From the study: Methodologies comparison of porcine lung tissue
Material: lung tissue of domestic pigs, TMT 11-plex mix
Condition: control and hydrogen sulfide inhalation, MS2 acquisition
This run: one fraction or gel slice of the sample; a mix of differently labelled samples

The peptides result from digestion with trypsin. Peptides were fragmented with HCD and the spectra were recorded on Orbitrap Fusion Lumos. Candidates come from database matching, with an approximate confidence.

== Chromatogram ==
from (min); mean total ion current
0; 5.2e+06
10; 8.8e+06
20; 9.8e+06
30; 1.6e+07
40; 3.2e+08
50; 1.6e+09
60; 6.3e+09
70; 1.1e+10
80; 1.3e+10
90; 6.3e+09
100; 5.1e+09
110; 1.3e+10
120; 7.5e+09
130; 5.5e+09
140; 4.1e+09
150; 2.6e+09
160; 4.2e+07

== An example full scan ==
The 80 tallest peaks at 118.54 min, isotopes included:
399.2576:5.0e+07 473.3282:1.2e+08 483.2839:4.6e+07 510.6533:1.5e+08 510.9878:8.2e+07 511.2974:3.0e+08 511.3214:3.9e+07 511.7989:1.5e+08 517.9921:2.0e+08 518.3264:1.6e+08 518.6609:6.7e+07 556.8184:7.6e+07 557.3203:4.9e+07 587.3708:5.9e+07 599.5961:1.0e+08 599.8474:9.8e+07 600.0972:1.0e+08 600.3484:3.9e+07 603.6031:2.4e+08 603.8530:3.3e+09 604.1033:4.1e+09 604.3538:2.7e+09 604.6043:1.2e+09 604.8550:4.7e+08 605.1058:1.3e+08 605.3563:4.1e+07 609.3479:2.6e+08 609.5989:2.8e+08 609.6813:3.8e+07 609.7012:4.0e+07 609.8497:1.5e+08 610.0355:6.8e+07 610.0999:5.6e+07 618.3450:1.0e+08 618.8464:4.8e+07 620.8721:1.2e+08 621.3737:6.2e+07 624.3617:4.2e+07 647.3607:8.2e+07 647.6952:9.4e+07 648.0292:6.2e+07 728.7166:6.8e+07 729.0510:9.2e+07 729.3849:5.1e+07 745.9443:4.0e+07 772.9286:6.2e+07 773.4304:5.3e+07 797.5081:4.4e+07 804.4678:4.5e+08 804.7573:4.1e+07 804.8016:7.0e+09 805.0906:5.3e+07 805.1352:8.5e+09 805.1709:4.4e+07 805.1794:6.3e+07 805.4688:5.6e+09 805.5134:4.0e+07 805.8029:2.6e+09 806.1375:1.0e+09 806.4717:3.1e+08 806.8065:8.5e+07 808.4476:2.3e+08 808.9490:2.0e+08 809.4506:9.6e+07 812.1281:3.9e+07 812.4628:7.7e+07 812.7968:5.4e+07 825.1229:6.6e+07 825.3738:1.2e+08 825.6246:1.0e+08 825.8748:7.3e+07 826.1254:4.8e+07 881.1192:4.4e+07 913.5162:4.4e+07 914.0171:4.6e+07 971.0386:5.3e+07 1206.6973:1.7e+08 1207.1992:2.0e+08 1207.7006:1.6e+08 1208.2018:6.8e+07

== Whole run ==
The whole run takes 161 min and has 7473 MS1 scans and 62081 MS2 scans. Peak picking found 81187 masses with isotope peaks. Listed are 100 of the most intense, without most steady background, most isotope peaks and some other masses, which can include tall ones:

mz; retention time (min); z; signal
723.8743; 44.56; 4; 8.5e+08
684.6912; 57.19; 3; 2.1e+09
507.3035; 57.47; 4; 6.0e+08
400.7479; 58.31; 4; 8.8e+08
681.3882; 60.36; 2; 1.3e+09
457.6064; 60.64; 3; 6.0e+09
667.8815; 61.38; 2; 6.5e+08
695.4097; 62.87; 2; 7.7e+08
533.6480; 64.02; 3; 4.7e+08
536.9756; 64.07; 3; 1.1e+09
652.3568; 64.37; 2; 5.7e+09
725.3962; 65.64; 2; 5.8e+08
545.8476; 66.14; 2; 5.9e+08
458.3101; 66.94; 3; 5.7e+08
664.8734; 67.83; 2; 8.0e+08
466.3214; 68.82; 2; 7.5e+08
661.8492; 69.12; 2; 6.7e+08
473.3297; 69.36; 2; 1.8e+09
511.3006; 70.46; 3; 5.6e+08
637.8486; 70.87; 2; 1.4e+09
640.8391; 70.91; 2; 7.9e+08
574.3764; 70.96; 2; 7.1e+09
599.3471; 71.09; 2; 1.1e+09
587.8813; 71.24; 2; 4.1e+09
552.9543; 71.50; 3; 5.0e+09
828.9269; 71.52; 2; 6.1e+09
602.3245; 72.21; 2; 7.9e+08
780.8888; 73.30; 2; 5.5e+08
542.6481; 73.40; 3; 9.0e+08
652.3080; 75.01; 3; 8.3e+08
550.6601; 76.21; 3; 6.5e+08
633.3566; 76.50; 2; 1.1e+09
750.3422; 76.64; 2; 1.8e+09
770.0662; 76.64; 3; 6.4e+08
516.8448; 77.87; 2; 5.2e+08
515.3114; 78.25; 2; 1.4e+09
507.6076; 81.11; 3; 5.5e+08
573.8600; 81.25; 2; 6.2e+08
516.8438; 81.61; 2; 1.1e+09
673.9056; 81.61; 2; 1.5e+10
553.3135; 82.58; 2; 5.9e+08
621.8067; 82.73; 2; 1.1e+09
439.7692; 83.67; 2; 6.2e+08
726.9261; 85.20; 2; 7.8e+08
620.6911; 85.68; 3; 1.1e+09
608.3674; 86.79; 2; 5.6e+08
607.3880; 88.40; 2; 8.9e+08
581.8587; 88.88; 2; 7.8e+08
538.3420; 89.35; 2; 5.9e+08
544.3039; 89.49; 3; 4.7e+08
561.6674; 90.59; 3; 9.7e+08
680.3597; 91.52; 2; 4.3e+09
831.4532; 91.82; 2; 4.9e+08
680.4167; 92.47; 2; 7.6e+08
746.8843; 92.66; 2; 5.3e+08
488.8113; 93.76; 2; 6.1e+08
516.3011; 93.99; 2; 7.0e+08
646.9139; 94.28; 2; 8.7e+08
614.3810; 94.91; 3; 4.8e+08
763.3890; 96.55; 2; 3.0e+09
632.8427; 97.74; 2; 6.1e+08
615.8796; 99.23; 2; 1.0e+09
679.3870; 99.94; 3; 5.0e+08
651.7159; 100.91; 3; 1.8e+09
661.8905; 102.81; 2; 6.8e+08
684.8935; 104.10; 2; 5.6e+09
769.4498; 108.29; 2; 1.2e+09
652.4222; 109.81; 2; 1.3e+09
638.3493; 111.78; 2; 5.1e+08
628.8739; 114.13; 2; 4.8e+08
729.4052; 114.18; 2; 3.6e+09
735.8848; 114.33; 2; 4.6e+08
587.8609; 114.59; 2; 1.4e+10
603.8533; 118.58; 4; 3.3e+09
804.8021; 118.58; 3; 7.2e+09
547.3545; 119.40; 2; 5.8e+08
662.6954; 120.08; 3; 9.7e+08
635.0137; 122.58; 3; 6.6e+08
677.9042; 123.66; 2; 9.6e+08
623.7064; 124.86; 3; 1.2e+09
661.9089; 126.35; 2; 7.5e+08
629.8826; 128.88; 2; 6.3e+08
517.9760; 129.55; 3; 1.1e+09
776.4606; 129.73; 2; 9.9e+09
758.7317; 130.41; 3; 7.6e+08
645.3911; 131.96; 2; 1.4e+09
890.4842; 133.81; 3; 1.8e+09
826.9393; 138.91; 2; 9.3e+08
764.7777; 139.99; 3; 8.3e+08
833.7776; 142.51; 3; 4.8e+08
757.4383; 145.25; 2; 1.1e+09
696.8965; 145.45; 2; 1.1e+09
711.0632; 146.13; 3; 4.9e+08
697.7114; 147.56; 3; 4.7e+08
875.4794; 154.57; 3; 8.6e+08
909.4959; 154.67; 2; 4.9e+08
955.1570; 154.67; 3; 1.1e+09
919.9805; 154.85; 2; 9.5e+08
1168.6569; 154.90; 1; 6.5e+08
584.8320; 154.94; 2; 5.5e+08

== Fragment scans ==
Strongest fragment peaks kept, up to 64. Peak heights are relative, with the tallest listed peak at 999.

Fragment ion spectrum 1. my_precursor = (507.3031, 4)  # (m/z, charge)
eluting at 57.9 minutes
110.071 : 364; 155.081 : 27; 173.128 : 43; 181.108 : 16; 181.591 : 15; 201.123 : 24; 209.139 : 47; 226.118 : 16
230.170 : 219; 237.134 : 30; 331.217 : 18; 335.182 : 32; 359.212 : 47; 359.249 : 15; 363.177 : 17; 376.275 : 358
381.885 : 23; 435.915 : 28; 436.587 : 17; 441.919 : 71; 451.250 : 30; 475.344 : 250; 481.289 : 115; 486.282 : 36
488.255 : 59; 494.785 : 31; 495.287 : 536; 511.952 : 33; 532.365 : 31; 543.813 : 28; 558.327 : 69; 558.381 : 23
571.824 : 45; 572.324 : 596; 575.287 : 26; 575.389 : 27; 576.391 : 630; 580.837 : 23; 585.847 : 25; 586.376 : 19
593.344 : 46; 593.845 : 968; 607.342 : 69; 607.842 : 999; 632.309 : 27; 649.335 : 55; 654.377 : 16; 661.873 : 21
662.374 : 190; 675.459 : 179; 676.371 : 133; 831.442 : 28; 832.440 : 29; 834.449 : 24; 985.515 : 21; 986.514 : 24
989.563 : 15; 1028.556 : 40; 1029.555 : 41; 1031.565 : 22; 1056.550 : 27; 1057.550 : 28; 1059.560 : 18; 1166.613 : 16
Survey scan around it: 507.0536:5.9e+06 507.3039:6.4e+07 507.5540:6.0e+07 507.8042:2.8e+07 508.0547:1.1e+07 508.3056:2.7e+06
Ion assignments: 110.071 (immonium H) | 155.081 (int PG) | 173.128 (int VT-CO) | 201.123 (int VT) | 209.139 (int HV-CO) | 226.118 (int PGA) | 230.170 (cleaved tag) | 237.134 (int HV) | 331.217 (a(1)) | 359.212 (b(1)) | 359.249 (y(1)-NH3) | 363.177 (int PGAH) | 376.275 (y(1)) | 451.250 (b(9)³⁺) | 475.344 (y(2)) | 486.282 (b(5)-H2O²⁺) | 488.255 (b(2)) | 495.287 (b(5)²⁺) | 543.813 (b(6)²⁺) | 558.381 (y(3)-H2O) | 572.324 (b(7)²⁺) | 575.287 (b(3)) | 576.391 (y(3)) | 607.842 (b(8)²⁺) | 632.309 (b(4)) | 675.459 (y(4)) | 676.371 (b(9)²⁺) | 989.563 (b(5))
Best hit: [TMT6plex]-EESGK[TMT6plex]PGAHVTVK[TMT6plex], probability 0.99
Protein: Heterogeneous nuclear ribonucleoproteins A2/B1 (HNRNPA2B1, A0A8D1R1L4)

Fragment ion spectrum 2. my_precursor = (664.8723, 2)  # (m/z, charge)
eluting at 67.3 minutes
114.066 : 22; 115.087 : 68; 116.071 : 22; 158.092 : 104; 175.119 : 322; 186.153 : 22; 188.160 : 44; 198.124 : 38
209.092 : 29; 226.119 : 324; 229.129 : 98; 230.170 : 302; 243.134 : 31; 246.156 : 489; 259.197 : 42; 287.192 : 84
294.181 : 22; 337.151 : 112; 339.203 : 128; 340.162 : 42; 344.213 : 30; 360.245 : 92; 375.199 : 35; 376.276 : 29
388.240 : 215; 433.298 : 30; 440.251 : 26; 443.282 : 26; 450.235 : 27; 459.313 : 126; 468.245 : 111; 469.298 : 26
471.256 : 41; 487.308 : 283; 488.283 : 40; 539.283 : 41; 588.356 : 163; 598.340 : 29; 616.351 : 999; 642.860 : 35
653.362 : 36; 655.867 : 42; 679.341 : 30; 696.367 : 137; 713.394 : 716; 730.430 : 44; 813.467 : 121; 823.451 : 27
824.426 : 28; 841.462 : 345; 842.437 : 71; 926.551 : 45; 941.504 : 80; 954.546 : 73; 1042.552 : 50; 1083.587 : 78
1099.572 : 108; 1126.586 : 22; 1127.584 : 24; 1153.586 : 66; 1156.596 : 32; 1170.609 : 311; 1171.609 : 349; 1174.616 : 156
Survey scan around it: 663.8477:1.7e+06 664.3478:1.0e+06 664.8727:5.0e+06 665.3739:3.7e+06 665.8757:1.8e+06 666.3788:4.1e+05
Ion assignments: 158.092 (y(1)-NH3) | 175.119 (y(1)) | 198.124 (int PQ-CO) | 226.119 (int PQ) | 229.129 (y(2)-NH3) | 230.170 (cleaved tag) | 243.134 (int LE) | 246.156 (y(2)) | 259.197 (a(1)) | 287.192 (b(1)) | 339.203 (int PQL) | 360.245 (a(2)) | 375.199 (y(3)) | 388.240 (b(2)) | 459.313 (a(3)) | 468.245 (int EPQL) | 469.298 (b(3)-H2O) | 471.256 (y(8)²⁺) | 487.308 (b(3)) | 488.283 (y(4)) | 539.283 (int PQLEA) | 588.356 (a(4)) | 598.340 (b(4)-H2O) | 616.351 (b(4)) | 655.867 (p-H2O²⁺) | 696.367 (y(6)-NH3) | 813.467 (a(6)) | 823.451 (b(6)-H2O) | 841.462 (b(6)) | 842.437 (y(7)) | 926.551 (a(7)) | 941.504 (y(8)) | 954.546 (b(7)) | 1042.552 (y(9)) | 1083.587 (b(8))
Best hit: [TMT6plex]-GTVEPQLEAR, probability 0.99
Protein: Filamin A, alpha (FLNA, A0A0B8RSX6)

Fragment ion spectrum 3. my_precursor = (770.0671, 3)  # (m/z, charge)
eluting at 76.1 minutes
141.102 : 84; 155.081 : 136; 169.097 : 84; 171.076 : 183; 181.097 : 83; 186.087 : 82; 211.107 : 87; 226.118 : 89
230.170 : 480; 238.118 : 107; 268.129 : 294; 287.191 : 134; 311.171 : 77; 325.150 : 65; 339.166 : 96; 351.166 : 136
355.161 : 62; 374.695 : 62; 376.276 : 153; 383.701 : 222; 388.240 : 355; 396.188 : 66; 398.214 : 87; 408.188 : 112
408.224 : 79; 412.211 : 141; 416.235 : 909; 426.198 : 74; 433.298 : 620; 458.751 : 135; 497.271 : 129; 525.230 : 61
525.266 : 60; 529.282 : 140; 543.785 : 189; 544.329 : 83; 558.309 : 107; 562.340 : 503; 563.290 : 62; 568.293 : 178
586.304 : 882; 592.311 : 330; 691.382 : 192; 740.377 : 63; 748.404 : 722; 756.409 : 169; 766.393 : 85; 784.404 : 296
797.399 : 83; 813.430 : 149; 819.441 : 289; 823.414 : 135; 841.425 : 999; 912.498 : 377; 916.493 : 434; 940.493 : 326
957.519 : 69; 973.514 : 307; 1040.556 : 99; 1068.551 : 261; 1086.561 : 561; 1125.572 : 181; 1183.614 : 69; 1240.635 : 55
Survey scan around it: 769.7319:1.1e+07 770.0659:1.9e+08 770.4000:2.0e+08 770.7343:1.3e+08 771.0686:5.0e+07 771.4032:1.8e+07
Ion assignments: 141.102 (int PA-CO) | 155.081 (int GP) | 169.097 (int PA) | 171.076 (int P[Oxidation]G) | 186.087 (int QG) | 211.107 (int PP[Oxidation]) | 226.118 (int GPA) | 230.170 (cleaved tag) | 268.129 (int P[Oxidation]GP) | 287.191 (b(1)) | 325.150 (int GPP[Oxidation]G) | 339.166 (int P[Oxidation]GPA) | 355.161 (int PAGE) | 376.276 (y(1)) | 388.240 (a(2)) | 396.188 (int QGPP[Oxidation]) | 416.235 (b(2)) | 426.198 (int P[Oxidation]GPTG) | 433.298 (y(2)) | 458.751 (y(7)²⁺) | 525.230 (int P[Oxidation]GPAGE) | 525.266 (int P[Oxidation]GPTGV) | 529.282 (b(3)) | 543.785 (y(9)²⁺) | 544.329 (y(3)-H2O) | 558.309 (a(4)) | 562.340 (y(3)) | 568.293 (b(4)-H2O) | 586.304 (b(4)) | 592.311 (y(10)²⁺) | 691.382 (y(4)) | 748.404 (y(5)) | 756.409 (a(6)) | 766.393 (b(6)-H2O) | 784.404 (b(6)) | 813.430 (a(7)) | 819.441 (y(6)) | 823.414 (b(7)-H2O) | 841.425 (b(7)) | 912.498 (a(8)) | 916.493 (y(7)) | 940.493 (b(8)) | 973.514 (y(8)) | 1040.556 (a(9)) | 1068.551 (b(9)) | 1086.561 (y(9)) | 1125.572 (b(10)) | 1183.614 (y(10)) | 1240.635 (y(11))
Best hit: [TMT6plex]-GEP[Oxidation]GPTGVQGPP[Oxidation]GPAGEEGK[TMT6plex], probability 0.90
Protein: Alpha1 chain of type I collagen (COL1A1, A0A1S7J210)

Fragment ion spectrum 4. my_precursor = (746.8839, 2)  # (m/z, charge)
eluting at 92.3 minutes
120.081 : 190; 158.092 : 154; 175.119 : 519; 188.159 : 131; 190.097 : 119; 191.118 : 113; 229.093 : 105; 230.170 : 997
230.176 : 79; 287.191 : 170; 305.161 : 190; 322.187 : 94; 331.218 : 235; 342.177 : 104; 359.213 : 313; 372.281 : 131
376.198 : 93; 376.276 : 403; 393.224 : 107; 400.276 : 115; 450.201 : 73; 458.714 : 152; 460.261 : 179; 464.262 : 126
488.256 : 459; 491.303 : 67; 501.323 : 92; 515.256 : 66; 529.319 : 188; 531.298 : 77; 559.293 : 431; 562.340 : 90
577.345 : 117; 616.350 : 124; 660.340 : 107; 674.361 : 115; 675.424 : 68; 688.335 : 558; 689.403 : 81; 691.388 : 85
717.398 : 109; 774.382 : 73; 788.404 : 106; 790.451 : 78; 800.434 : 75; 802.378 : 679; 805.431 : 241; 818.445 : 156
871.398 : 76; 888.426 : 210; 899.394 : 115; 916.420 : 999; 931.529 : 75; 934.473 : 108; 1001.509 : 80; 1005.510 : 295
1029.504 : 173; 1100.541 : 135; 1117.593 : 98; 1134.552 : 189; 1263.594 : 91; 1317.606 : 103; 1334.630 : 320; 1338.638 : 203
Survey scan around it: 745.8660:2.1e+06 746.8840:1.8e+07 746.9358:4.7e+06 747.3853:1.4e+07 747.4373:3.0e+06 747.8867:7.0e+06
Ion assignments: 120.081 (immonium F) | 158.092 (y(1)-NH3) | 175.119 (y(1)) | 229.093 (int NN) | 230.170 (cleaved tag) | 305.161 (y(2)-NH3) | 322.187 (y(2)) | 331.218 (a(1)) | 342.177 (int NNL) | 359.213 (b(1)) | 376.198 (y(3)-NH3) | 393.224 (y(3)) | 460.261 (a(2)) | 464.262 (y(4)) | 488.256 (b(2)) | 531.298 (a(3)) | 559.293 (b(3)) | 577.345 (y(5)) | 660.340 (a(4)) | 674.361 (y(6)-NH3) | 688.335 (b(4)) | 691.388 (y(6)) | 774.382 (a(5)) | 788.404 (y(7)-NH3) | 802.378 (b(5)) | 805.431 (y(7)) | 888.426 (a(6)) | 899.394 (b(6)-NH3) | 916.420 (b(6)) | 934.473 (y(8)) | 1001.509 (a(7)) | 1005.510 (y(9)) | 1029.504 (b(7)) | 1100.541 (b(8)) | 1134.552 (y(10))
Best hit: [TMT6plex]-EEAENNLAAFR, probability 0.99
Protein: Desmin (DES, P02540)
Probable co-eluting peptide: [TMT6plex]-GLESTTLADK[TMT6plex], charge 2, m/z 746.94; its peaks: 376.276 (y(1)) | 400.276 (b(2)) | 491.303 (y(2)) | 529.319 (b(3)) | 562.340 (y(3)) | 616.350 (b(4)) | 675.424 (y(4)) | 717.398 (b(5)) | 818.445 (b(6)) | 931.529 (b(7)) | 1117.593 (b(9))

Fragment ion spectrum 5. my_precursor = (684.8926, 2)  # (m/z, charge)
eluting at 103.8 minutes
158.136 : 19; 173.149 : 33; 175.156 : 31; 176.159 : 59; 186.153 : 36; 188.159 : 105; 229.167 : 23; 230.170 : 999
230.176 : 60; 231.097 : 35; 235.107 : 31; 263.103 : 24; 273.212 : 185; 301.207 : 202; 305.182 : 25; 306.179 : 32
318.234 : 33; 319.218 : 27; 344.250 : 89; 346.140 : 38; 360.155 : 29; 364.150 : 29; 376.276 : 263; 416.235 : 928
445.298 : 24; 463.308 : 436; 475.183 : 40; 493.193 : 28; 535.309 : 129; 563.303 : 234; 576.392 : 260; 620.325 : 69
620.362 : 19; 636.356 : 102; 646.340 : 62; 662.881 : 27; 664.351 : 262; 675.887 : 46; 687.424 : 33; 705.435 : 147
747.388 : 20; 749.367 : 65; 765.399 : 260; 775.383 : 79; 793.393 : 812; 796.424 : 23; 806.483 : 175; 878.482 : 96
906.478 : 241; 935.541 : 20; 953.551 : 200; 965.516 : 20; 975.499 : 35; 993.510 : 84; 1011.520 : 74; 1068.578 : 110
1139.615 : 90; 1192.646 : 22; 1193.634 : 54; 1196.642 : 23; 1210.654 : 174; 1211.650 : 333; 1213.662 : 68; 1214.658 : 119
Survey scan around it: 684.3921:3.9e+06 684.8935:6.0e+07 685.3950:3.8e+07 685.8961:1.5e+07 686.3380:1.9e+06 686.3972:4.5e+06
Ion assignments: 230.170 (cleaved tag) | 231.097 (int TE) | 235.107 (int DF-CO) | 263.103 (int DF) | 273.212 (a(1)) | 301.207 (b(1)) | 346.140 (int DFT-H2O) | 364.150 (int DFT) | 376.276 (y(1)) | 416.235 (b(2)) | 445.298 (y(2)-H2O) | 463.308 (y(2)) | 493.193 (int DFTE) | 535.309 (a(3)) | 563.303 (b(3)) | 576.392 (y(3)) | 636.356 (a(4)) | 646.340 (b(4)-H2O) | 664.351 (b(4)) | 675.887 (p-H2O²⁺) | 687.424 (y(4)-H2O) | 705.435 (y(4)) | 765.399 (a(5)) | 775.383 (b(5)-H2O) | 793.393 (b(5)) | 806.483 (y(5)) | 878.482 (a(6)) | 906.478 (b(6)) | 935.541 (y(6)-H2O) | 953.551 (y(6)) | 965.516 (a(7)) | 975.499 (b(7)-H2O) | 993.510 (b(7)) | 1068.578 (y(7))
Best hit: [TMT6plex]-ADFTEISK[TMT6plex], probability 0.99
Protein: Albumin (ALB, P08835)

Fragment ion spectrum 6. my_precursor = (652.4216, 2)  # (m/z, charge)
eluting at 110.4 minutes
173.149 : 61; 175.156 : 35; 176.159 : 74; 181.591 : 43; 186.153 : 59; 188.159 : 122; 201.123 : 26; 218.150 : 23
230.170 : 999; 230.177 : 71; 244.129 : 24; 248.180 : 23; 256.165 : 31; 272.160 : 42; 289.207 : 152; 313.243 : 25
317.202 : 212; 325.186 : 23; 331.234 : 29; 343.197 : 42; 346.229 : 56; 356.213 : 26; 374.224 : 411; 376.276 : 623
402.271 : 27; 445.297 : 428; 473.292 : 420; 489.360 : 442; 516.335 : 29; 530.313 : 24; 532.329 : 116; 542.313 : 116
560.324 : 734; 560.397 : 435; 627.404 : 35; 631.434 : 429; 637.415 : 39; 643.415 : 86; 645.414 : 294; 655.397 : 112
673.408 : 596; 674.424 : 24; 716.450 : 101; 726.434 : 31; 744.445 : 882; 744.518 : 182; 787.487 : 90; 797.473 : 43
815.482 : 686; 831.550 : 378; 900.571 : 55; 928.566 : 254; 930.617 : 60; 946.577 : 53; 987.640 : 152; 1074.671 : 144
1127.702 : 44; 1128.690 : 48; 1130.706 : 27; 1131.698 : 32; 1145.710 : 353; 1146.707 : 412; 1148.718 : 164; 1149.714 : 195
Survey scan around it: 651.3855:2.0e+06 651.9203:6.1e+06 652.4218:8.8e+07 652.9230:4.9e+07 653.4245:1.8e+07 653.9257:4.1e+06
Ion assignments: 201.123 (int SL) | 230.170 (cleaved tag) | 244.129 (int GVS) | 256.165 (int LAA) | 272.160 (int SLA) | 289.207 (a(1)) | 317.202 (b(1)) | 343.197 (int SLAA) | 346.229 (a(2)) | 356.213 (b(2)-H2O) | 374.224 (b(2)) | 376.276 (y(1)) | 445.297 (a(3)) | 473.292 (b(3)) | 489.360 (y(2)) | 532.329 (a(4)) | 542.313 (b(4)-H2O) | 560.324 (b(4)) | 560.397 (y(3)) | 631.434 (y(4)) | 643.415 (p-H2O²⁺) | 645.414 (a(5)) | 655.397 (b(5)-H2O) | 673.408 (b(5)) | 716.450 (a(6)) | 726.434 (b(6)-H2O) | 744.445 (b(6)) | 744.518 (y(5)) | 787.487 (a(7)) | 797.473 (b(7)-H2O) | 815.482 (b(7)) | 831.550 (y(6)) | 900.571 (a(8)) | 928.566 (b(8)) | 930.617 (y(7)) | 987.640 (y(8))
Best hit: [TMT6plex]-SGVSLAALK[TMT6plex], probability 0.99
Protein: a variant or close relative of Histone H2B (H2BC9, A0A8D0R4J0)

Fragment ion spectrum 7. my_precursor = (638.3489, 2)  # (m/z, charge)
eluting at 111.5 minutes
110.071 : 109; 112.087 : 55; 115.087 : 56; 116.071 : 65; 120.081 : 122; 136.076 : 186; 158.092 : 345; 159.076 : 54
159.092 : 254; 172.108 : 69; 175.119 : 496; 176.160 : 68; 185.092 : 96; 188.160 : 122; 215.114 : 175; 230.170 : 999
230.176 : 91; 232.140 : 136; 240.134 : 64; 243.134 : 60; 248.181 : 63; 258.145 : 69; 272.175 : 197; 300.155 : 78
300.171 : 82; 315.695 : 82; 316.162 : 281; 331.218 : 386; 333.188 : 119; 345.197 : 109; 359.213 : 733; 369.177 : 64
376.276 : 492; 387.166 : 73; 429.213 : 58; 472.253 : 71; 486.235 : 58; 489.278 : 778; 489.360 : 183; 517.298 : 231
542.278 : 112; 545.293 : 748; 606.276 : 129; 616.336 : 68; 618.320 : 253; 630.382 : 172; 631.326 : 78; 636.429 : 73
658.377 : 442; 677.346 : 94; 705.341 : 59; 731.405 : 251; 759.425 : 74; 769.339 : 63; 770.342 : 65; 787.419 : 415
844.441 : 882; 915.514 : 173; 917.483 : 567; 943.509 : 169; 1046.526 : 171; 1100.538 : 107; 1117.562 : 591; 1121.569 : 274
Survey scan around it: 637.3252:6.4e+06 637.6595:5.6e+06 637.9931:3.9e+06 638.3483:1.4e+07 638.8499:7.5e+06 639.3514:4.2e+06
Ion assignments: 112.087 (immonium R-NH3) | 158.092 (y(1)-NH3) | 159.076 (int TG) | 159.092 (immonium W) | 175.119 (y(1)) | 215.114 (y(2)-NH3) | 230.170 (cleaved tag) | 232.140 (y(2)) | 240.134 (int GVT-H2O) | 243.134 (int IE) | 258.145 (int GVT) | 272.175 (int WI-CO) | 300.155 (int IEG) | 300.171 (int WI) | 316.162 (y(3)-NH3) | 331.218 (a(1)) | 333.188 (y(3)) | 359.213 (b(1)) | 429.213 (int WIE) | 472.253 (y(5)-NH3) | 486.235 (int WIEG) | 489.278 (y(5)) | 517.298 (a(2)) | 545.293 (b(2)) | 618.320 (y(6)) | 630.382 (a(3)) | 658.377 (b(3)) | 731.405 (y(7)) | 759.425 (a(4)) | 787.419 (b(4)) | 844.441 (b(5)) | 915.514 (a(6)) | 917.483 (y(8)) | 943.509 (b(6))
Best hit: [TMT6plex]-EWIEGVTGR, probability 0.99
Protein: Calponin-1 (CNN1, Q08092)

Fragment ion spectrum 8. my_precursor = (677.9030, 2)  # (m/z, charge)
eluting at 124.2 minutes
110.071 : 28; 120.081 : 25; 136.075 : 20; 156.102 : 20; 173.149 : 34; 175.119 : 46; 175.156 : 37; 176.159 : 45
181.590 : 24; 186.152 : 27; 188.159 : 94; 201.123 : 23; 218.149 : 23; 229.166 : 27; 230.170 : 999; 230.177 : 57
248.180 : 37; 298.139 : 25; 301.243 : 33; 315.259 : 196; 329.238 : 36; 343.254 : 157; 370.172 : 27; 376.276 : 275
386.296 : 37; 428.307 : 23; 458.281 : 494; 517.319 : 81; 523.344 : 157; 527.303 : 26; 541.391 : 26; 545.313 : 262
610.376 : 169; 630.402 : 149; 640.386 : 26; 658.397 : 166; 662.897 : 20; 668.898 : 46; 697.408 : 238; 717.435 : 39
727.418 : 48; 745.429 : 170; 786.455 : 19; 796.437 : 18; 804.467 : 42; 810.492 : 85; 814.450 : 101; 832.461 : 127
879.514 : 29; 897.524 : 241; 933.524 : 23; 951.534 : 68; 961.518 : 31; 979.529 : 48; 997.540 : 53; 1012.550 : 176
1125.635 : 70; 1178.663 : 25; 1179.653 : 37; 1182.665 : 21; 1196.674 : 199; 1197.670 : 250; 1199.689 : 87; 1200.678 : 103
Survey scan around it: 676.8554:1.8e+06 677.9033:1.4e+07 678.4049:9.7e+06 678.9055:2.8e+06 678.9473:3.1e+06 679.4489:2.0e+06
Ion assignments: 120.081 (immonium F) | 201.123 (int SL) | 230.170 (cleaved tag) | 315.259 (a(1)) | 343.254 (b(1)) | 376.276 (y(1)) | 458.281 (b(2)) | 517.319 (a(3)) | 523.344 (y(2)) | 527.303 (b(3)-H2O) | 545.313 (b(3)) | 610.376 (y(3)) | 630.402 (a(4)) | 640.386 (b(4)-H2O) | 658.397 (b(4)) | 668.898 (p-H2O²⁺) | 697.408 (y(4)) | 717.435 (a(5)) | 727.418 (b(5)-H2O) | 745.429 (b(5)) | 804.467 (a(6)) | 810.492 (y(5)) | 814.450 (b(6)-H2O) | 832.461 (b(6)) | 879.514 (y(6)-H2O) | 897.524 (y(6)) | 951.534 (a(7)) | 961.518 (b(7)-H2O) | 979.529 (b(7)) | 1012.550 (y(7))
Best hit: [TMT6plex]-IDSLSSFK[TMT6plex], probability 0.99
Protein: Collagen alpha-2(VI) chain (A0A480W6C8)

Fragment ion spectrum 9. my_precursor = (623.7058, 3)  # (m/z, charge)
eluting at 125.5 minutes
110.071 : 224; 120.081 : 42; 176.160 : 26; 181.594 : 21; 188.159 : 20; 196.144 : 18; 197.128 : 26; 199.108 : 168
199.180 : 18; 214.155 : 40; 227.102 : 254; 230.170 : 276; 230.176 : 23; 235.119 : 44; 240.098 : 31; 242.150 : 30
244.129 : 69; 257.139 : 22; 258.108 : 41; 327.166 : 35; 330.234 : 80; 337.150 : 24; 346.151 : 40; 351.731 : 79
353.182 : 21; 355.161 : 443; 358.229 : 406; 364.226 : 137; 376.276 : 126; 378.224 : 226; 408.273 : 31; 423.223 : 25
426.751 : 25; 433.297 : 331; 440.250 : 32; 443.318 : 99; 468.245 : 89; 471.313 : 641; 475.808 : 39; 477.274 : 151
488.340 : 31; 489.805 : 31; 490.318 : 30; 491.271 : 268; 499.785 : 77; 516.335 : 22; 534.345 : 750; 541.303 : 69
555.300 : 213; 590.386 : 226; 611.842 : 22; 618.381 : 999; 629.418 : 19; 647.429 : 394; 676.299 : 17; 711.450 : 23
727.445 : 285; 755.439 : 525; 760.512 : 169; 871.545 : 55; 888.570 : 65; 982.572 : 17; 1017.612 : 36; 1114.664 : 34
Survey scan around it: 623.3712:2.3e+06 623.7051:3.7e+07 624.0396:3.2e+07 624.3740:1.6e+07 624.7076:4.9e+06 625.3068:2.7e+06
Ion assignments: 110.071 (immonium H) | 120.081 (immonium F) | 199.108 (int PE-CO) | 214.155 (int QL-CO) | 227.102 (int PE) | 230.170 (cleaved tag) | 235.119 (int HP) | 240.098 (int EQ-H2O) | 242.150 (int QL) | 258.108 (int EQ) | 330.234 (a(1)) | 337.150 (int PEQ-H2O) | 355.161 (int PEQ) | 358.229 (b(1)) | 376.276 (y(1)) | 378.224 (b(4)²⁺) | 426.751 (b(5)²⁺) | 433.297 (y(2)) | 443.318 (a(2)) | 468.245 (int PEQL) | 471.313 (b(2)) | 491.271 (b(6)²⁺) | 516.335 (y(3)-H2O) | 534.345 (y(3)) | 555.300 (b(7)²⁺) | 590.386 (a(3)) | 611.842 (b(8)²⁺) | 618.381 (b(3)) | 629.418 (y(4)-H2O) | 647.429 (y(4)) | 727.445 (a(4)) | 755.439 (b(4)) | 760.512 (y(5)) | 871.545 (y(6)-NH3) | 888.570 (y(6)) | 1017.612 (y(7)) | 1114.664 (y(8))
Best hit: [TMT6plex]-QLFHPEQLITGK[TMT6plex], probability 0.99
Protein: Tubulin alpha-1A chain (TUBA1A, P02550) (or a close relative)

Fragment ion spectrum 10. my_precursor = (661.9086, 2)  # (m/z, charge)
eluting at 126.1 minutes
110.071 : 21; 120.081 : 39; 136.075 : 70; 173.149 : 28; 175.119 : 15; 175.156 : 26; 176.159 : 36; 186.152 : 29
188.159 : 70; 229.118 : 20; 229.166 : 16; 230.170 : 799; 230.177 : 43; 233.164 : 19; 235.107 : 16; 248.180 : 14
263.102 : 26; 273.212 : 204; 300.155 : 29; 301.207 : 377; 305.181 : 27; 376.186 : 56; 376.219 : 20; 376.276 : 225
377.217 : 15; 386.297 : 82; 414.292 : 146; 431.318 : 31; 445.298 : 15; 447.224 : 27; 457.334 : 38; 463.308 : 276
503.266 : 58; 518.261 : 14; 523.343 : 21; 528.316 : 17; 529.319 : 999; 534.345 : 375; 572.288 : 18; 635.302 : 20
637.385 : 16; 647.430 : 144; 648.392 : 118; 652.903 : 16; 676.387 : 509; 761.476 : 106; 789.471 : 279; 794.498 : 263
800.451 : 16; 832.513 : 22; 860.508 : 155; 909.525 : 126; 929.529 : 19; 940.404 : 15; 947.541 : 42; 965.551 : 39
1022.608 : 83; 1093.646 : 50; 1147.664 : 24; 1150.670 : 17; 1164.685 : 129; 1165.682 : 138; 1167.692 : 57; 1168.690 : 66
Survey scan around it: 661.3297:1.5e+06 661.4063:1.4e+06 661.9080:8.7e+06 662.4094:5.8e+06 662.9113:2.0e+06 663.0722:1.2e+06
Ion assignments: 120.081 (immonium F) | 229.118 (int LD) | 230.170 (cleaved tag) | 235.107 (int DF-CO) | 263.102 (int DF) | 273.212 (a(1)) | 301.207 (b(1)) | 376.186 (int LDF) | 376.276 (y(1)) | 386.297 (a(2)) | 414.292 (b(2)) | 445.298 (y(2)-H2O) | 447.224 (int DFIA) | 463.308 (y(2)) | 529.319 (b(3)) | 534.345 (y(3)) | 647.430 (y(4)) | 648.392 (a(4)) | 652.903 (p-H2O²⁺) | 676.387 (b(4)) | 761.476 (a(5)) | 789.471 (b(5)) | 794.498 (y(5)) | 832.513 (a(6)) | 860.508 (b(6)) | 909.525 (y(6)) | 929.529 (b(7)-H2O) | 947.541 (b(7)) | 1022.608 (y(7))
Best hit: [TMT6plex]-ALDFIASK[TMT6plex], probability 0.99
Protein: Alpha-actinin-4 isoform 1 (A0A481CHK3)
Probable co-eluting peptide: [TMT6plex]-SADC[Carbamidomethyl]YNEIYNFK[TMT6plex], charge 3, m/z 661.33; its peaks: 503.266 (b(3)) | 523.343 (y(2)) | 637.385 (y(3)) | 800.451 (y(4)) | 940.404 (b(6))

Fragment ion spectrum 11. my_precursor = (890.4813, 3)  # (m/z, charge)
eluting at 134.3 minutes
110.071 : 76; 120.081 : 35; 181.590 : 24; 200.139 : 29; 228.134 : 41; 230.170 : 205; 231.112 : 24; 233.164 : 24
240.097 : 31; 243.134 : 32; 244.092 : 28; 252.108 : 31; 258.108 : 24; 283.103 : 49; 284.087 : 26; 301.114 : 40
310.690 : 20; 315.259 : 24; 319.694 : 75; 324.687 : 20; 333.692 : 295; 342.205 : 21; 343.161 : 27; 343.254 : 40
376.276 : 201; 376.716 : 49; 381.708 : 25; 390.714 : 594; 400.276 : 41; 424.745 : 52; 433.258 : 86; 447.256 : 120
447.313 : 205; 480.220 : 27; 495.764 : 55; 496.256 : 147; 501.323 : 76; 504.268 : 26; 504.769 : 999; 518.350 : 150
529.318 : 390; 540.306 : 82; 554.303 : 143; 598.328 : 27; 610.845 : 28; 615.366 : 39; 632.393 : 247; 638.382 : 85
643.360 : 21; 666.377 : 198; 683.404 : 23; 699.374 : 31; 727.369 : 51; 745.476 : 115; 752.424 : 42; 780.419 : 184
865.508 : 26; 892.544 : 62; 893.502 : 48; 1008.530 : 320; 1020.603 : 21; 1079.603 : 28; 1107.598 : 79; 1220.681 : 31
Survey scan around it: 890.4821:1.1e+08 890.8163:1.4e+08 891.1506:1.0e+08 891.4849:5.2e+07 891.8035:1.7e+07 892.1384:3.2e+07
Ion assignments: 110.071 (immonium H) | 120.081 (immonium F) | 200.139 (int NI-CO) | 228.134 (int NI) | 230.170 (cleaved tag) | 240.097 (int EQ-H2O) | 243.134 (int LE) | 244.092 (int NE) | 252.108 (int HN) | 258.108 (int EQ) | 283.103 (int EGN-H2O) | 301.114 (int EGN) | 315.259 (a(1)) | 324.687 (b(4)-H2O²⁺) | 333.692 (b(4)²⁺) | 343.161 (int NID) | 343.254 (b(1)) | 376.276 (y(1)) | 381.708 (b(5)-H2O²⁺) | 390.714 (b(5)²⁺) | 400.276 (b(2)) | 447.256 (b(6)²⁺) | 447.313 (y(2)) | 480.220 (int HNID) | 495.764 (b(7)-H2O²⁺) | 496.256 (b(7)-NH3²⁺) | 501.323 (a(3)) | 504.769 (b(7)²⁺) | 518.350 (y(3)) | 529.318 (b(3)) | 554.303 (b(8)²⁺) | 610.845 (b(9)²⁺) | 615.366 (y(4)-NH3) | 632.393 (y(4)) | 638.382 (a(4)) | 666.377 (b(4)) | 745.476 (y(5)) | 752.424 (a(5)) | 780.419 (b(5)) | 865.508 (a(6)) | 892.544 (y(6)) | 893.502 (b(6)) | 1008.530 (b(7)) | 1020.603 (y(7)) | 1079.603 (a(8)) | 1107.598 (b(8)) | 1220.681 (b(9))
Best hit: [TMT6plex]-LGEHNIDVLEGNEQFINAAK[TMT6plex], probability 0.99
Protein: Trypsin (P00761)

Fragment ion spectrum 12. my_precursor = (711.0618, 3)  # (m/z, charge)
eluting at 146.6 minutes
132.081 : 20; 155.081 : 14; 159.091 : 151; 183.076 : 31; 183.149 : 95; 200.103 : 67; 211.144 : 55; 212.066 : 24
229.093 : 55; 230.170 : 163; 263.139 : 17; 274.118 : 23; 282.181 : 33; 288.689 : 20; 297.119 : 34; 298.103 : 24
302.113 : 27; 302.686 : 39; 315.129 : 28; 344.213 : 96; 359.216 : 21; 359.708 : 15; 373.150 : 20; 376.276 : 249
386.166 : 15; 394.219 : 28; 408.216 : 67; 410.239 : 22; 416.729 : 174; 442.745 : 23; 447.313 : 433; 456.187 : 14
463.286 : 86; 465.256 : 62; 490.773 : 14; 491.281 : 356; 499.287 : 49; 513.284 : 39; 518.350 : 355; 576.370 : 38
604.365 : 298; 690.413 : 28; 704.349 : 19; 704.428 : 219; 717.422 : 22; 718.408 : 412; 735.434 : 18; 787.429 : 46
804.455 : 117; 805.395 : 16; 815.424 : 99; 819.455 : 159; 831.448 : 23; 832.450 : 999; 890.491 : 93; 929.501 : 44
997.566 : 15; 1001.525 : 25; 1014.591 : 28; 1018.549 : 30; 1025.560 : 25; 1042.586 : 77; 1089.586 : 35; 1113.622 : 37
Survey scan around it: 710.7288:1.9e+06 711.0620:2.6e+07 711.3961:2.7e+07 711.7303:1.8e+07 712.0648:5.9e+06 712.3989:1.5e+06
Ion assignments: 159.091 (immonium W) | 183.149 (int PL-CO) | 200.103 (int AQ) | 211.144 (int PL) | 229.093 (int NN) | 230.170 (cleaved tag) | 274.118 (int DW-CO) | 282.181 (int PLA) | 302.113 (int DW) | 315.129 (int QAD) | 344.213 (b(1)) | 373.150 (int ADW) | 376.276 (y(1)) | 386.166 (int AQAD) | 410.239 (int PLAQ) | 447.313 (y(2)) | 463.286 (a(2)) | 491.281 (b(2)) | 518.350 (y(3)) | 576.370 (a(3)) | 604.365 (b(3)) | 690.413 (a(4)) | 704.428 (y(4)) | 718.408 (b(4)) | 804.455 (a(5)) | 815.424 (b(5)-NH3) | 819.455 (y(5)) | 832.450 (b(5)) | 890.491 (y(6)) | 929.501 (b(6)) | 1001.525 (y(7)-NH3) | 1014.591 (a(7)) | 1018.549 (y(7)) | 1025.560 (b(7)-NH3) | 1042.586 (b(7)) | 1089.586 (y(8)) | 1113.622 (b(8))
Best hit: [TMT6plex]-NFINNPLAQADWAAK[TMT6plex], probability 0.99
Protein: Myosin-9 (MYH9, A0A8D1E3F8)

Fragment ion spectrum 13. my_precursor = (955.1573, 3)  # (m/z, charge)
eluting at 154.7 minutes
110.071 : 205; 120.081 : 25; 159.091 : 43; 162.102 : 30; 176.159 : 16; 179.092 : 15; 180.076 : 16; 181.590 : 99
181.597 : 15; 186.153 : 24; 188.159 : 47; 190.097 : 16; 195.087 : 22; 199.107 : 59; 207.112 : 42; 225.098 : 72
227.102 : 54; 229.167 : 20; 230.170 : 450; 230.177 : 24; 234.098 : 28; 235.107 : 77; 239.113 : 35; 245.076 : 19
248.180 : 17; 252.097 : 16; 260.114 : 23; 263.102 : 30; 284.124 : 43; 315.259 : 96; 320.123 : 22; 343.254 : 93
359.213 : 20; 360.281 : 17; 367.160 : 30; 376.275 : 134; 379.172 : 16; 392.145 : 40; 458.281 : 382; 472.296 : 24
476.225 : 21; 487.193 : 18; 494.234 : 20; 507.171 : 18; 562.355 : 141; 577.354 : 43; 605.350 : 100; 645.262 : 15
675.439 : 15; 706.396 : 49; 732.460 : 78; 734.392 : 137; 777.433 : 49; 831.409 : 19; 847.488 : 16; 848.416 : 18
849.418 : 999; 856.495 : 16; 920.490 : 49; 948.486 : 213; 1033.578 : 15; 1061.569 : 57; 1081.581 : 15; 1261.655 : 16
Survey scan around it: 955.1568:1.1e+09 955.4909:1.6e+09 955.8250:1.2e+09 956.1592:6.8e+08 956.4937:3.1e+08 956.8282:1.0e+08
Ion assignments: 110.071 (immonium H) | 120.081 (immonium F) | 159.091 (immonium W) | 199.107 (int EP-CO) | 207.112 (int SF-CO) | 225.098 (int HS) | 227.102 (int EP) | 230.170 (cleaved tag) | 235.107 (int SF) | 239.113 (int TH) | 245.076 (int ED) | 263.102 (int DF) | 284.124 (int PEG) | 315.259 (a(1)) | 320.123 (int FDG) | 343.254 (b(1)) | 376.275 (y(1)) | 392.145 (int DFE) | 458.281 (b(2)) | 487.193 (int HSFD) | 507.171 (int DFED) | 562.355 (y(2)) | 577.354 (a(3)) | 605.350 (b(3)) | 675.439 (y(3)) | 706.396 (a(4)) | 732.460 (y(4)) | 734.392 (b(4)) | 831.409 (b(5)-H2O) | 847.488 (y(5)) | 849.418 (b(5)) | 920.490 (a(6)) | 948.486 (b(6)) | 1033.578 (a(7)) | 1061.569 (b(7)) | 1081.581 (y(7)) | 1261.655 (b(9))
Best hit: [TMT6plex]-IDFEDVIAEPEGTHSFDGIWK[TMT6plex], probability 0.99
Protein: Caveolin-1 (CAV1, Q6RVA9)

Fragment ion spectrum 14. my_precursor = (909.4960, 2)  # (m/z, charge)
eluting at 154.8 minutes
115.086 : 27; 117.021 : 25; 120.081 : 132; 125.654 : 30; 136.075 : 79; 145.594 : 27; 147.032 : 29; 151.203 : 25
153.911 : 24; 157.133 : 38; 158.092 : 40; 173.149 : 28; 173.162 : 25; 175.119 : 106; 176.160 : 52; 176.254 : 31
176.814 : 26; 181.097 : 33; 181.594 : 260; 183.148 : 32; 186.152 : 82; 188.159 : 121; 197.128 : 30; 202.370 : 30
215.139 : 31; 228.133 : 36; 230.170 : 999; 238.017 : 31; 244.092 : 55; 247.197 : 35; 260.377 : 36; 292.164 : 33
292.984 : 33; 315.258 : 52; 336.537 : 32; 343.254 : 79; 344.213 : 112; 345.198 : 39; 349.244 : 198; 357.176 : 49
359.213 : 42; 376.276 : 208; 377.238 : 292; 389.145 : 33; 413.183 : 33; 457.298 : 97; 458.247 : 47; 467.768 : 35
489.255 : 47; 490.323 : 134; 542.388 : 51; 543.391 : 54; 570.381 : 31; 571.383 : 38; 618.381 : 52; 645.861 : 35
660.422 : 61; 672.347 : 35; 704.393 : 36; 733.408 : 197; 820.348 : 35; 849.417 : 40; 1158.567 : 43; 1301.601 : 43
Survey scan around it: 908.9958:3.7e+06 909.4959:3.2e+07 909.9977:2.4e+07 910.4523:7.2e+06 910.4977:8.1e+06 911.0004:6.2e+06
Ion assignments: 120.081 (immonium F) | 136.075 (immonium Y) | 230.170 (cleaved tag) | 349.244 (a(1)) | 357.176 (int LQD) | 376.276 (y(1)) | 377.238 (b(1)) | 490.323 (b(2)) | 618.381 (b(3)) | 660.422 (y(4)) | 733.408 (b(4)) | 1158.567 (b(7))
Best hit: [TMT6plex]-FLQDYFDGNLK[TMT6plex], probability 0.98
Protein: Protein disulfide-isomerase (PDIA3, A0A8D1LGU7)

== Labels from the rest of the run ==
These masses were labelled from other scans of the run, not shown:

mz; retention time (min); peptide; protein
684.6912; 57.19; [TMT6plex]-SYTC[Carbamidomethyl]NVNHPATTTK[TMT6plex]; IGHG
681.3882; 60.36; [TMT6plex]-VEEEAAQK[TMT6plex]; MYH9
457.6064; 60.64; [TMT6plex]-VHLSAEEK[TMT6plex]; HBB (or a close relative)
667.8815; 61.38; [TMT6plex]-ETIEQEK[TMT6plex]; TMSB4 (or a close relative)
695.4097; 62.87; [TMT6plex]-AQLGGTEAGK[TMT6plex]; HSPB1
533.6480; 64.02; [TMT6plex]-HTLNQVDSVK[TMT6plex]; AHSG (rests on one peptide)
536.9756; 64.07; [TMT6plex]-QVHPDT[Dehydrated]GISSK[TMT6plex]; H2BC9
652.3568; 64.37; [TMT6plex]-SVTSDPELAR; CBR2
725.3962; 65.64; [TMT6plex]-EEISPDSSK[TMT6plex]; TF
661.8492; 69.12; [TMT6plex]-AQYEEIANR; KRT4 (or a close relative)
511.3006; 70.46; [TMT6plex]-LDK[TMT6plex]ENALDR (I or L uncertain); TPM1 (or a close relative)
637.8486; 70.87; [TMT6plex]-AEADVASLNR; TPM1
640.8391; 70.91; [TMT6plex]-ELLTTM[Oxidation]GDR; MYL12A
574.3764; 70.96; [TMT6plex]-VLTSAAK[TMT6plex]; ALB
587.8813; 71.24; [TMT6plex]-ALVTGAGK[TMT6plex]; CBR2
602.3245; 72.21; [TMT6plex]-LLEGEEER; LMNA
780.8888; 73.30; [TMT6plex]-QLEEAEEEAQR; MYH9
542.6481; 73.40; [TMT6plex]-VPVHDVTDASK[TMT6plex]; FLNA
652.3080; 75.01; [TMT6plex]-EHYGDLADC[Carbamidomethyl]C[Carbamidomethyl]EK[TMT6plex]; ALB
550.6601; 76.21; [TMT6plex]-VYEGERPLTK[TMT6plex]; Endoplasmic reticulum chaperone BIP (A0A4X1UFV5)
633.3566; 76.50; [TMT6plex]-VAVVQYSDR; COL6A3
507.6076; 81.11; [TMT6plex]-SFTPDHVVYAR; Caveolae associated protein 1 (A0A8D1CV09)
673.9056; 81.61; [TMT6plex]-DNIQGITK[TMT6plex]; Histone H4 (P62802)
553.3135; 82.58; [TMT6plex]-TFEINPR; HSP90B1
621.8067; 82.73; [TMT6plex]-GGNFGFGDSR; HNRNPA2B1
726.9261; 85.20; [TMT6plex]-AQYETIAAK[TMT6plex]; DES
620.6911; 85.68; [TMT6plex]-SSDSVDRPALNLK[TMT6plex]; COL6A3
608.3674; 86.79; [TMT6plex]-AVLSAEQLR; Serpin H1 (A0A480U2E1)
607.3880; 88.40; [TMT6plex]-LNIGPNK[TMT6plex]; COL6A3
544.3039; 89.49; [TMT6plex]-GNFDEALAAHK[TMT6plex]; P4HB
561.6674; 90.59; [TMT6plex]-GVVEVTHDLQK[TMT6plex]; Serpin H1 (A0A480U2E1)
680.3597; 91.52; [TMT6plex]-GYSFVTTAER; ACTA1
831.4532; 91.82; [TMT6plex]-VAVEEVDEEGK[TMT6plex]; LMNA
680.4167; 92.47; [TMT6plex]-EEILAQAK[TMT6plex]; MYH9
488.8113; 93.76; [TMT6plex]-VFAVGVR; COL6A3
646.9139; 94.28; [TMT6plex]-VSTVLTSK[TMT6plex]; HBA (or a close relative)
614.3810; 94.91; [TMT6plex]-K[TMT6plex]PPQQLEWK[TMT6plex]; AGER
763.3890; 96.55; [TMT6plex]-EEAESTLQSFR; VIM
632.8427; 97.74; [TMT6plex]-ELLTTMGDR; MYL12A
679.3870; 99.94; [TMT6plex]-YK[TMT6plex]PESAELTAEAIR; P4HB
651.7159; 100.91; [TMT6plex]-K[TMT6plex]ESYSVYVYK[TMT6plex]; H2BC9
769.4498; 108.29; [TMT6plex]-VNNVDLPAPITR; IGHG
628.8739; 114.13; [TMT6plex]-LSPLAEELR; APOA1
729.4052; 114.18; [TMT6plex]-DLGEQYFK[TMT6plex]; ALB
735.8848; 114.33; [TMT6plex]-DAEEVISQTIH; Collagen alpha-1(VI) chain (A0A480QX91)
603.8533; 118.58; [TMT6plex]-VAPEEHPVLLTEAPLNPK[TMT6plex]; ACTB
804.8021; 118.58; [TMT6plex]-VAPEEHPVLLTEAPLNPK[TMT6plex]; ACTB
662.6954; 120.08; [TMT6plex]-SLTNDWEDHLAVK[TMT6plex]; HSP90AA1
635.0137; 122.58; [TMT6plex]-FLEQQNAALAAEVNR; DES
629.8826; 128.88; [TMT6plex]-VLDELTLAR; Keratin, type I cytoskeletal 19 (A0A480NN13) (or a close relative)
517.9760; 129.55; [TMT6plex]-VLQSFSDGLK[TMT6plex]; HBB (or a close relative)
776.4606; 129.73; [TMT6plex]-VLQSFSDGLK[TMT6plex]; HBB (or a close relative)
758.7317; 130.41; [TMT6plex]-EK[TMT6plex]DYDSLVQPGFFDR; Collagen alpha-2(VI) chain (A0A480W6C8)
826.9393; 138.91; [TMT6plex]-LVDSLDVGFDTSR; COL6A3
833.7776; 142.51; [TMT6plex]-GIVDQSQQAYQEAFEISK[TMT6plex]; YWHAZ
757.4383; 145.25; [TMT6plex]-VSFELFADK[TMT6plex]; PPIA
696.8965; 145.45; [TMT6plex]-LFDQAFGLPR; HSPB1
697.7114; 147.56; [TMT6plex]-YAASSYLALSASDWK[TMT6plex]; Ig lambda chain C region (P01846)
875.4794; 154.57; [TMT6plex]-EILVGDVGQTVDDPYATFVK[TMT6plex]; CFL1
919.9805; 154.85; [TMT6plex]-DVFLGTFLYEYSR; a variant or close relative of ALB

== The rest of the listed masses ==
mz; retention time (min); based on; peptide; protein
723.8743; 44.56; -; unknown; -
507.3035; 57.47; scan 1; [TMT6plex]-EESGK[TMT6plex]PGAHVTVK[TMT6plex]; HNRNPA2B1
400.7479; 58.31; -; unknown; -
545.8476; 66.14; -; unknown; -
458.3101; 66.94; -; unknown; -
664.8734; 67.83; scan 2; [TMT6plex]-GTVEPQLEAR; FLNA
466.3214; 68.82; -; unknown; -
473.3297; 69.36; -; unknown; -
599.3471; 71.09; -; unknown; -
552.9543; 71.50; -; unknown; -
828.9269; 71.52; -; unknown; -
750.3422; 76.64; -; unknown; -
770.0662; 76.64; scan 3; [TMT6plex]-GEP[Oxidation]GPTGVQGPP[Oxidation]GPAGEEGK[TMT6plex]; COL1A1
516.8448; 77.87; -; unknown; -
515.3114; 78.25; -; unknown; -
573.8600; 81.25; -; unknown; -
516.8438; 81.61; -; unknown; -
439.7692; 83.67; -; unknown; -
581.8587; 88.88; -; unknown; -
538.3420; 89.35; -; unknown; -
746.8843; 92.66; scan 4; [TMT6plex]-EEAENNLAAFR; DES
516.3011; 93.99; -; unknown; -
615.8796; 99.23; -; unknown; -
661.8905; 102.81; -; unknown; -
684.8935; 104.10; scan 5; [TMT6plex]-ADFTEISK[TMT6plex]; ALB
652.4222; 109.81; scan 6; [TMT6plex]-SGVSLAALK[TMT6plex]; a variant or close relative of H2BC9
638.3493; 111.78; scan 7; [TMT6plex]-EWIEGVTGR; CNN1
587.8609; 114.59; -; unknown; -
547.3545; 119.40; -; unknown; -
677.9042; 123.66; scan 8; [TMT6plex]-IDSLSSFK[TMT6plex]; Collagen alpha-2(VI) chain (A0A480W6C8)
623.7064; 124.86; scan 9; [TMT6plex]-QLFHPEQLITGK[TMT6plex]; TUBA1A (or a close relative)
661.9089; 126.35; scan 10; [TMT6plex]-ALDFIASK[TMT6plex]; Alpha-actinin-4 isoform 1 (A0A481CHK3)
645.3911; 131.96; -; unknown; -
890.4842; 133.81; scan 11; [TMT6plex]-LGEHNIDVLEGNEQFINAAK[TMT6plex]; Trypsin (P00761)
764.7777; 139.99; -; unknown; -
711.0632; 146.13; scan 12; [TMT6plex]-NFINNPLAQADWAAK[TMT6plex]; MYH9
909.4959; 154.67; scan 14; [TMT6plex]-FLQDYFDGNLK[TMT6plex]; PDIA3
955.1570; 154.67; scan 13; [TMT6plex]-IDFEDVIAEPEGTHSFDGIWK[TMT6plex]; CAV1
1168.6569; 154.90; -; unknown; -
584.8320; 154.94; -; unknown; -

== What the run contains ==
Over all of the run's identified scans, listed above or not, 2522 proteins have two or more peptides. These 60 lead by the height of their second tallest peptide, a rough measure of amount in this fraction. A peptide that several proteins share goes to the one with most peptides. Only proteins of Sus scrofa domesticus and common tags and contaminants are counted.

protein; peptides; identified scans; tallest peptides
Hemoglobin subunit beta (HBB, P02067); 13; 104; 9.9e+09 6.0e+09 6.4e+07
Albumin (ALB, P08835); 36; 141; 7.1e+09 5.6e+09 3.6e+09
Carbonyl reductase [NADPH] 2 (CBR2, Q29529); 14; 113; 5.7e+09 4.1e+09 4.1e+08
Histone H2B (H2BC9, A0A8D0R4J0); 29; 95; 1.8e+09 1.3e+09 1.1e+09
IgG heavy chain (IGHG, L8B0V6); 25; 70; 2.1e+09 1.2e+09 6.8e+07
Collagen alpha-3(VI) chain (COL6A3, A0A8D0XST9); 52; 143; 1.1e+09 1.1e+09 9.3e+08
Vimentin (VIM, P02543); 22; 132; 3.0e+09 1.1e+09 4.2e+08
Filamin A, alpha (FLNA, A0A0B8RSX6); 45; 97; 9.0e+08 8.0e+08 4.3e+08
Myosin light chain 12A (MYL12A, F2Z5V6); 9; 78; 1.1e+09 7.9e+08 7.7e+08
Desmin (DES, P02540); 10; 45; 1.1e+09 7.8e+08 6.6e+08
Heat shock protein beta-1 (HSPB1, Q5S1U1); 3; 16; 1.1e+09 7.7e+08 4.2e+07
Myosin-9 (MYH9, A0A8D1E3F8); 69; 236; 1.3e+09 7.6e+08 5.5e+08
Collagen alpha-2(VI) chain (A0A480W6C8); 20; 55; 9.6e+08 7.6e+08 2.1e+08
Actin, cytoplasmic 1 (ACTB, Q6QAQ1); 45; 367; 7.2e+09 7.4e+08 7.3e+08
Heterogeneous nuclear ribonucleoproteins A2/B1 (HNRNPA2B1, A0A8D1R1L4); 5; 14; 1.1e+09 6.0e+08 3.5e+06
Serpin H1 (A0A480U2E1); 11; 24; 9.7e+08 5.6e+08 1.2e+07
Tropomyosin alpha-1 chain (TPM1, P42639); 5; 16; 1.4e+09 5.6e+08 5.1e+07
Prelamin-A/C (LMNA, Q3ZD69); 19; 82; 7.9e+08 4.9e+08 2.4e+08
Protein disulfide-isomerase (P4HB, A0A8D1DZH8); 10; 22; 5.0e+08 4.7e+08 1.8e+08
Keratin, type II cytoskeletal 8 (KRT4, A0A8D0U081); 12; 44; 6.7e+08 4.1e+08 3.1e+08
Histone H4 (P62802); 9; 67; 1.5e+10 3.9e+08 3.6e+07
Heat shock protein HSP 90-alpha (HSP90AA1, O02705); 25; 105; 9.7e+08 3.5e+08 3.1e+08
Myosin-11 (A0A480J705); 20; 85; 4.2e+08 3.5e+08 2.1e+08
Hemoglobin subunit alpha (HBA, P01965); 13; 24; 8.7e+08 3.5e+08 3.3e+07
EH domain containing 2 (EHD2, A0A8D0QZ29); 7; 30; 4.2e+08 3.2e+08 6.6e+07
IgG heavy chain (IGHG, L8B0R9); 4; 16; 3.7e+08 3.2e+08 1.5e+08
Tropomyosin alpha-4 chain (TPM4, P67937); 11; 25; 4.4e+08 3.1e+08 1.6e+07
Alpha1 chain of type I collagen (COL1A1, A0A1S7J210); 10; 67; 6.4e+08 3.0e+08 2.3e+08
Serotransferrin (TF, P09571); 23; 73; 5.8e+08 2.9e+08 2.0e+08
Alpha-actinin-4 isoform 1 (A0A481CHK3); 23; 115; 7.5e+08 2.8e+08 2.7e+08
Annexin (A0A8D1TFV6); 8; 31; 3.1e+08 2.8e+08 2.3e+08
Protein-glutamine gamma-glutamyltransferase 2 (TGM2, A0A0B8RZZ6); 19; 64; 3.7e+08 2.7e+08 2.0e+08
Nucleolin (A0A480E602); 16; 35; 3.8e+08 2.7e+08 1.1e+08
Profilin (PFN1, F1RFY1); 8; 52; 4.2e+08 2.6e+08 1.2e+08
Phosphatidylethanolamine-binding protein 1 (PEBP1, A0A8D1IYQ4); 6; 16; 3.0e+08 2.6e+08 5.9e+07
Alpha2 chain of type I collagen (COL1A2, A0A1S7J1Y9); 15; 69; 4.4e+08 2.5e+08 2.5e+08
Annexin A1 (ANXA1, P19619); 7; 46; 2.7e+08 2.5e+08 1.3e+08
Protein disulfide-isomerase (PDIA3, A0A8D1LGU7); 10; 37; 4.9e+08 2.5e+08 1.5e+08
Endoplasmic reticulum chaperone BIP (A0A4X1UFV5); 8; 21; 6.5e+08 2.5e+08 5.5e+07
Spectrin beta chain (A0A480V3S5); 42; 89; 2.5e+08 2.4e+08 1.7e+08
60S ribosomal protein L13 (A0A8D0RLQ4); 5; 19; 3.2e+08 2.4e+08 1.1e+08
Trypsin (P00761); 5; 28; 1.8e+09 2.3e+08 3.1e+07
Protein disulfide-isomerase (A0A8D0U721); 21; 52; 3.6e+08 2.2e+08 1.9e+08
Vinculin (VCL, P26234); 17; 49; 2.7e+08 2.2e+08 1.4e+08
Glycerophosphocholine cholinephosphodiesterase ENPP6 (ENPP6, Q58D68); 4; 19; 2.8e+08 2.2e+08 1.0e+07
Spectrin alpha chain, non-erythrocytic 1 (SPTAN1, A0A0B8RZ36); 40; 117; 2.5e+08 2.1e+08 2.0e+08
Talin 1 (TLN1, A0A8D0MJU2); 31; 94; 2.3e+08 2.1e+08 1.8e+08
Heterogeneous nuclear ribonucleoprotein U (A0A4X1T3W7); 15; 37; 4.1e+08 2.1e+08 1.2e+08
14-3-3 protein epsilon (CRK, A0A8D0U348); 5; 35; 9.0e+08 2.0e+08 7.8e+06
Keratin, type I cytoskeletal 19 (A0A480NN13); 9; 31; 6.3e+08 2.0e+08 9.5e+07
Lamin-B1 (LMNB1, A0A4X1UHX7); 8; 20; 2.0e+08 2.0e+08 1.3e+08
Peroxiredoxin-2 (PRDX2, A0A8D0T0W9); 5; 9; 4.1e+08 2.0e+08 4.8e+06
Amine oxidase (A0A480TPN3); 4; 9; 2.6e+08 2.0e+08 2.3e+06
Myosin-10 (A0A480HB69); 28; 69; 2.3e+08 1.9e+08 1.8e+08
Heterogeneous nuclear ribonucleoprotein H1 (HNRNPH1, A0A8D1Y762); 6; 20; 2.7e+08 1.9e+08 4.6e+06
Keratin, type I cytoskeletal 10 (KRT10, P13645, Homo sapiens), a common contaminant; 6; 13; 2.9e+08 1.9e+08 1.6e+07
Small ribosomal subunit protein uS3 (RPS3, Q0Z8U2); 3; 5; 3.9e+08 1.9e+08 2.0e+06
AHNAK nucleoprotein (AHNAK, A0ABB5UP96); 47; 111; 1.7e+08 1.7e+08 1.5e+08
Ras GTPase-activating-like protein IQGAP1 (ZNF774, A0A8D1QUC7); 18; 45; 1.9e+08 1.7e+08 7.9e+07
Histone H2A (A0A8D0T2A3); 8; 39; 3.9e+08 1.7e+08 1.2e+08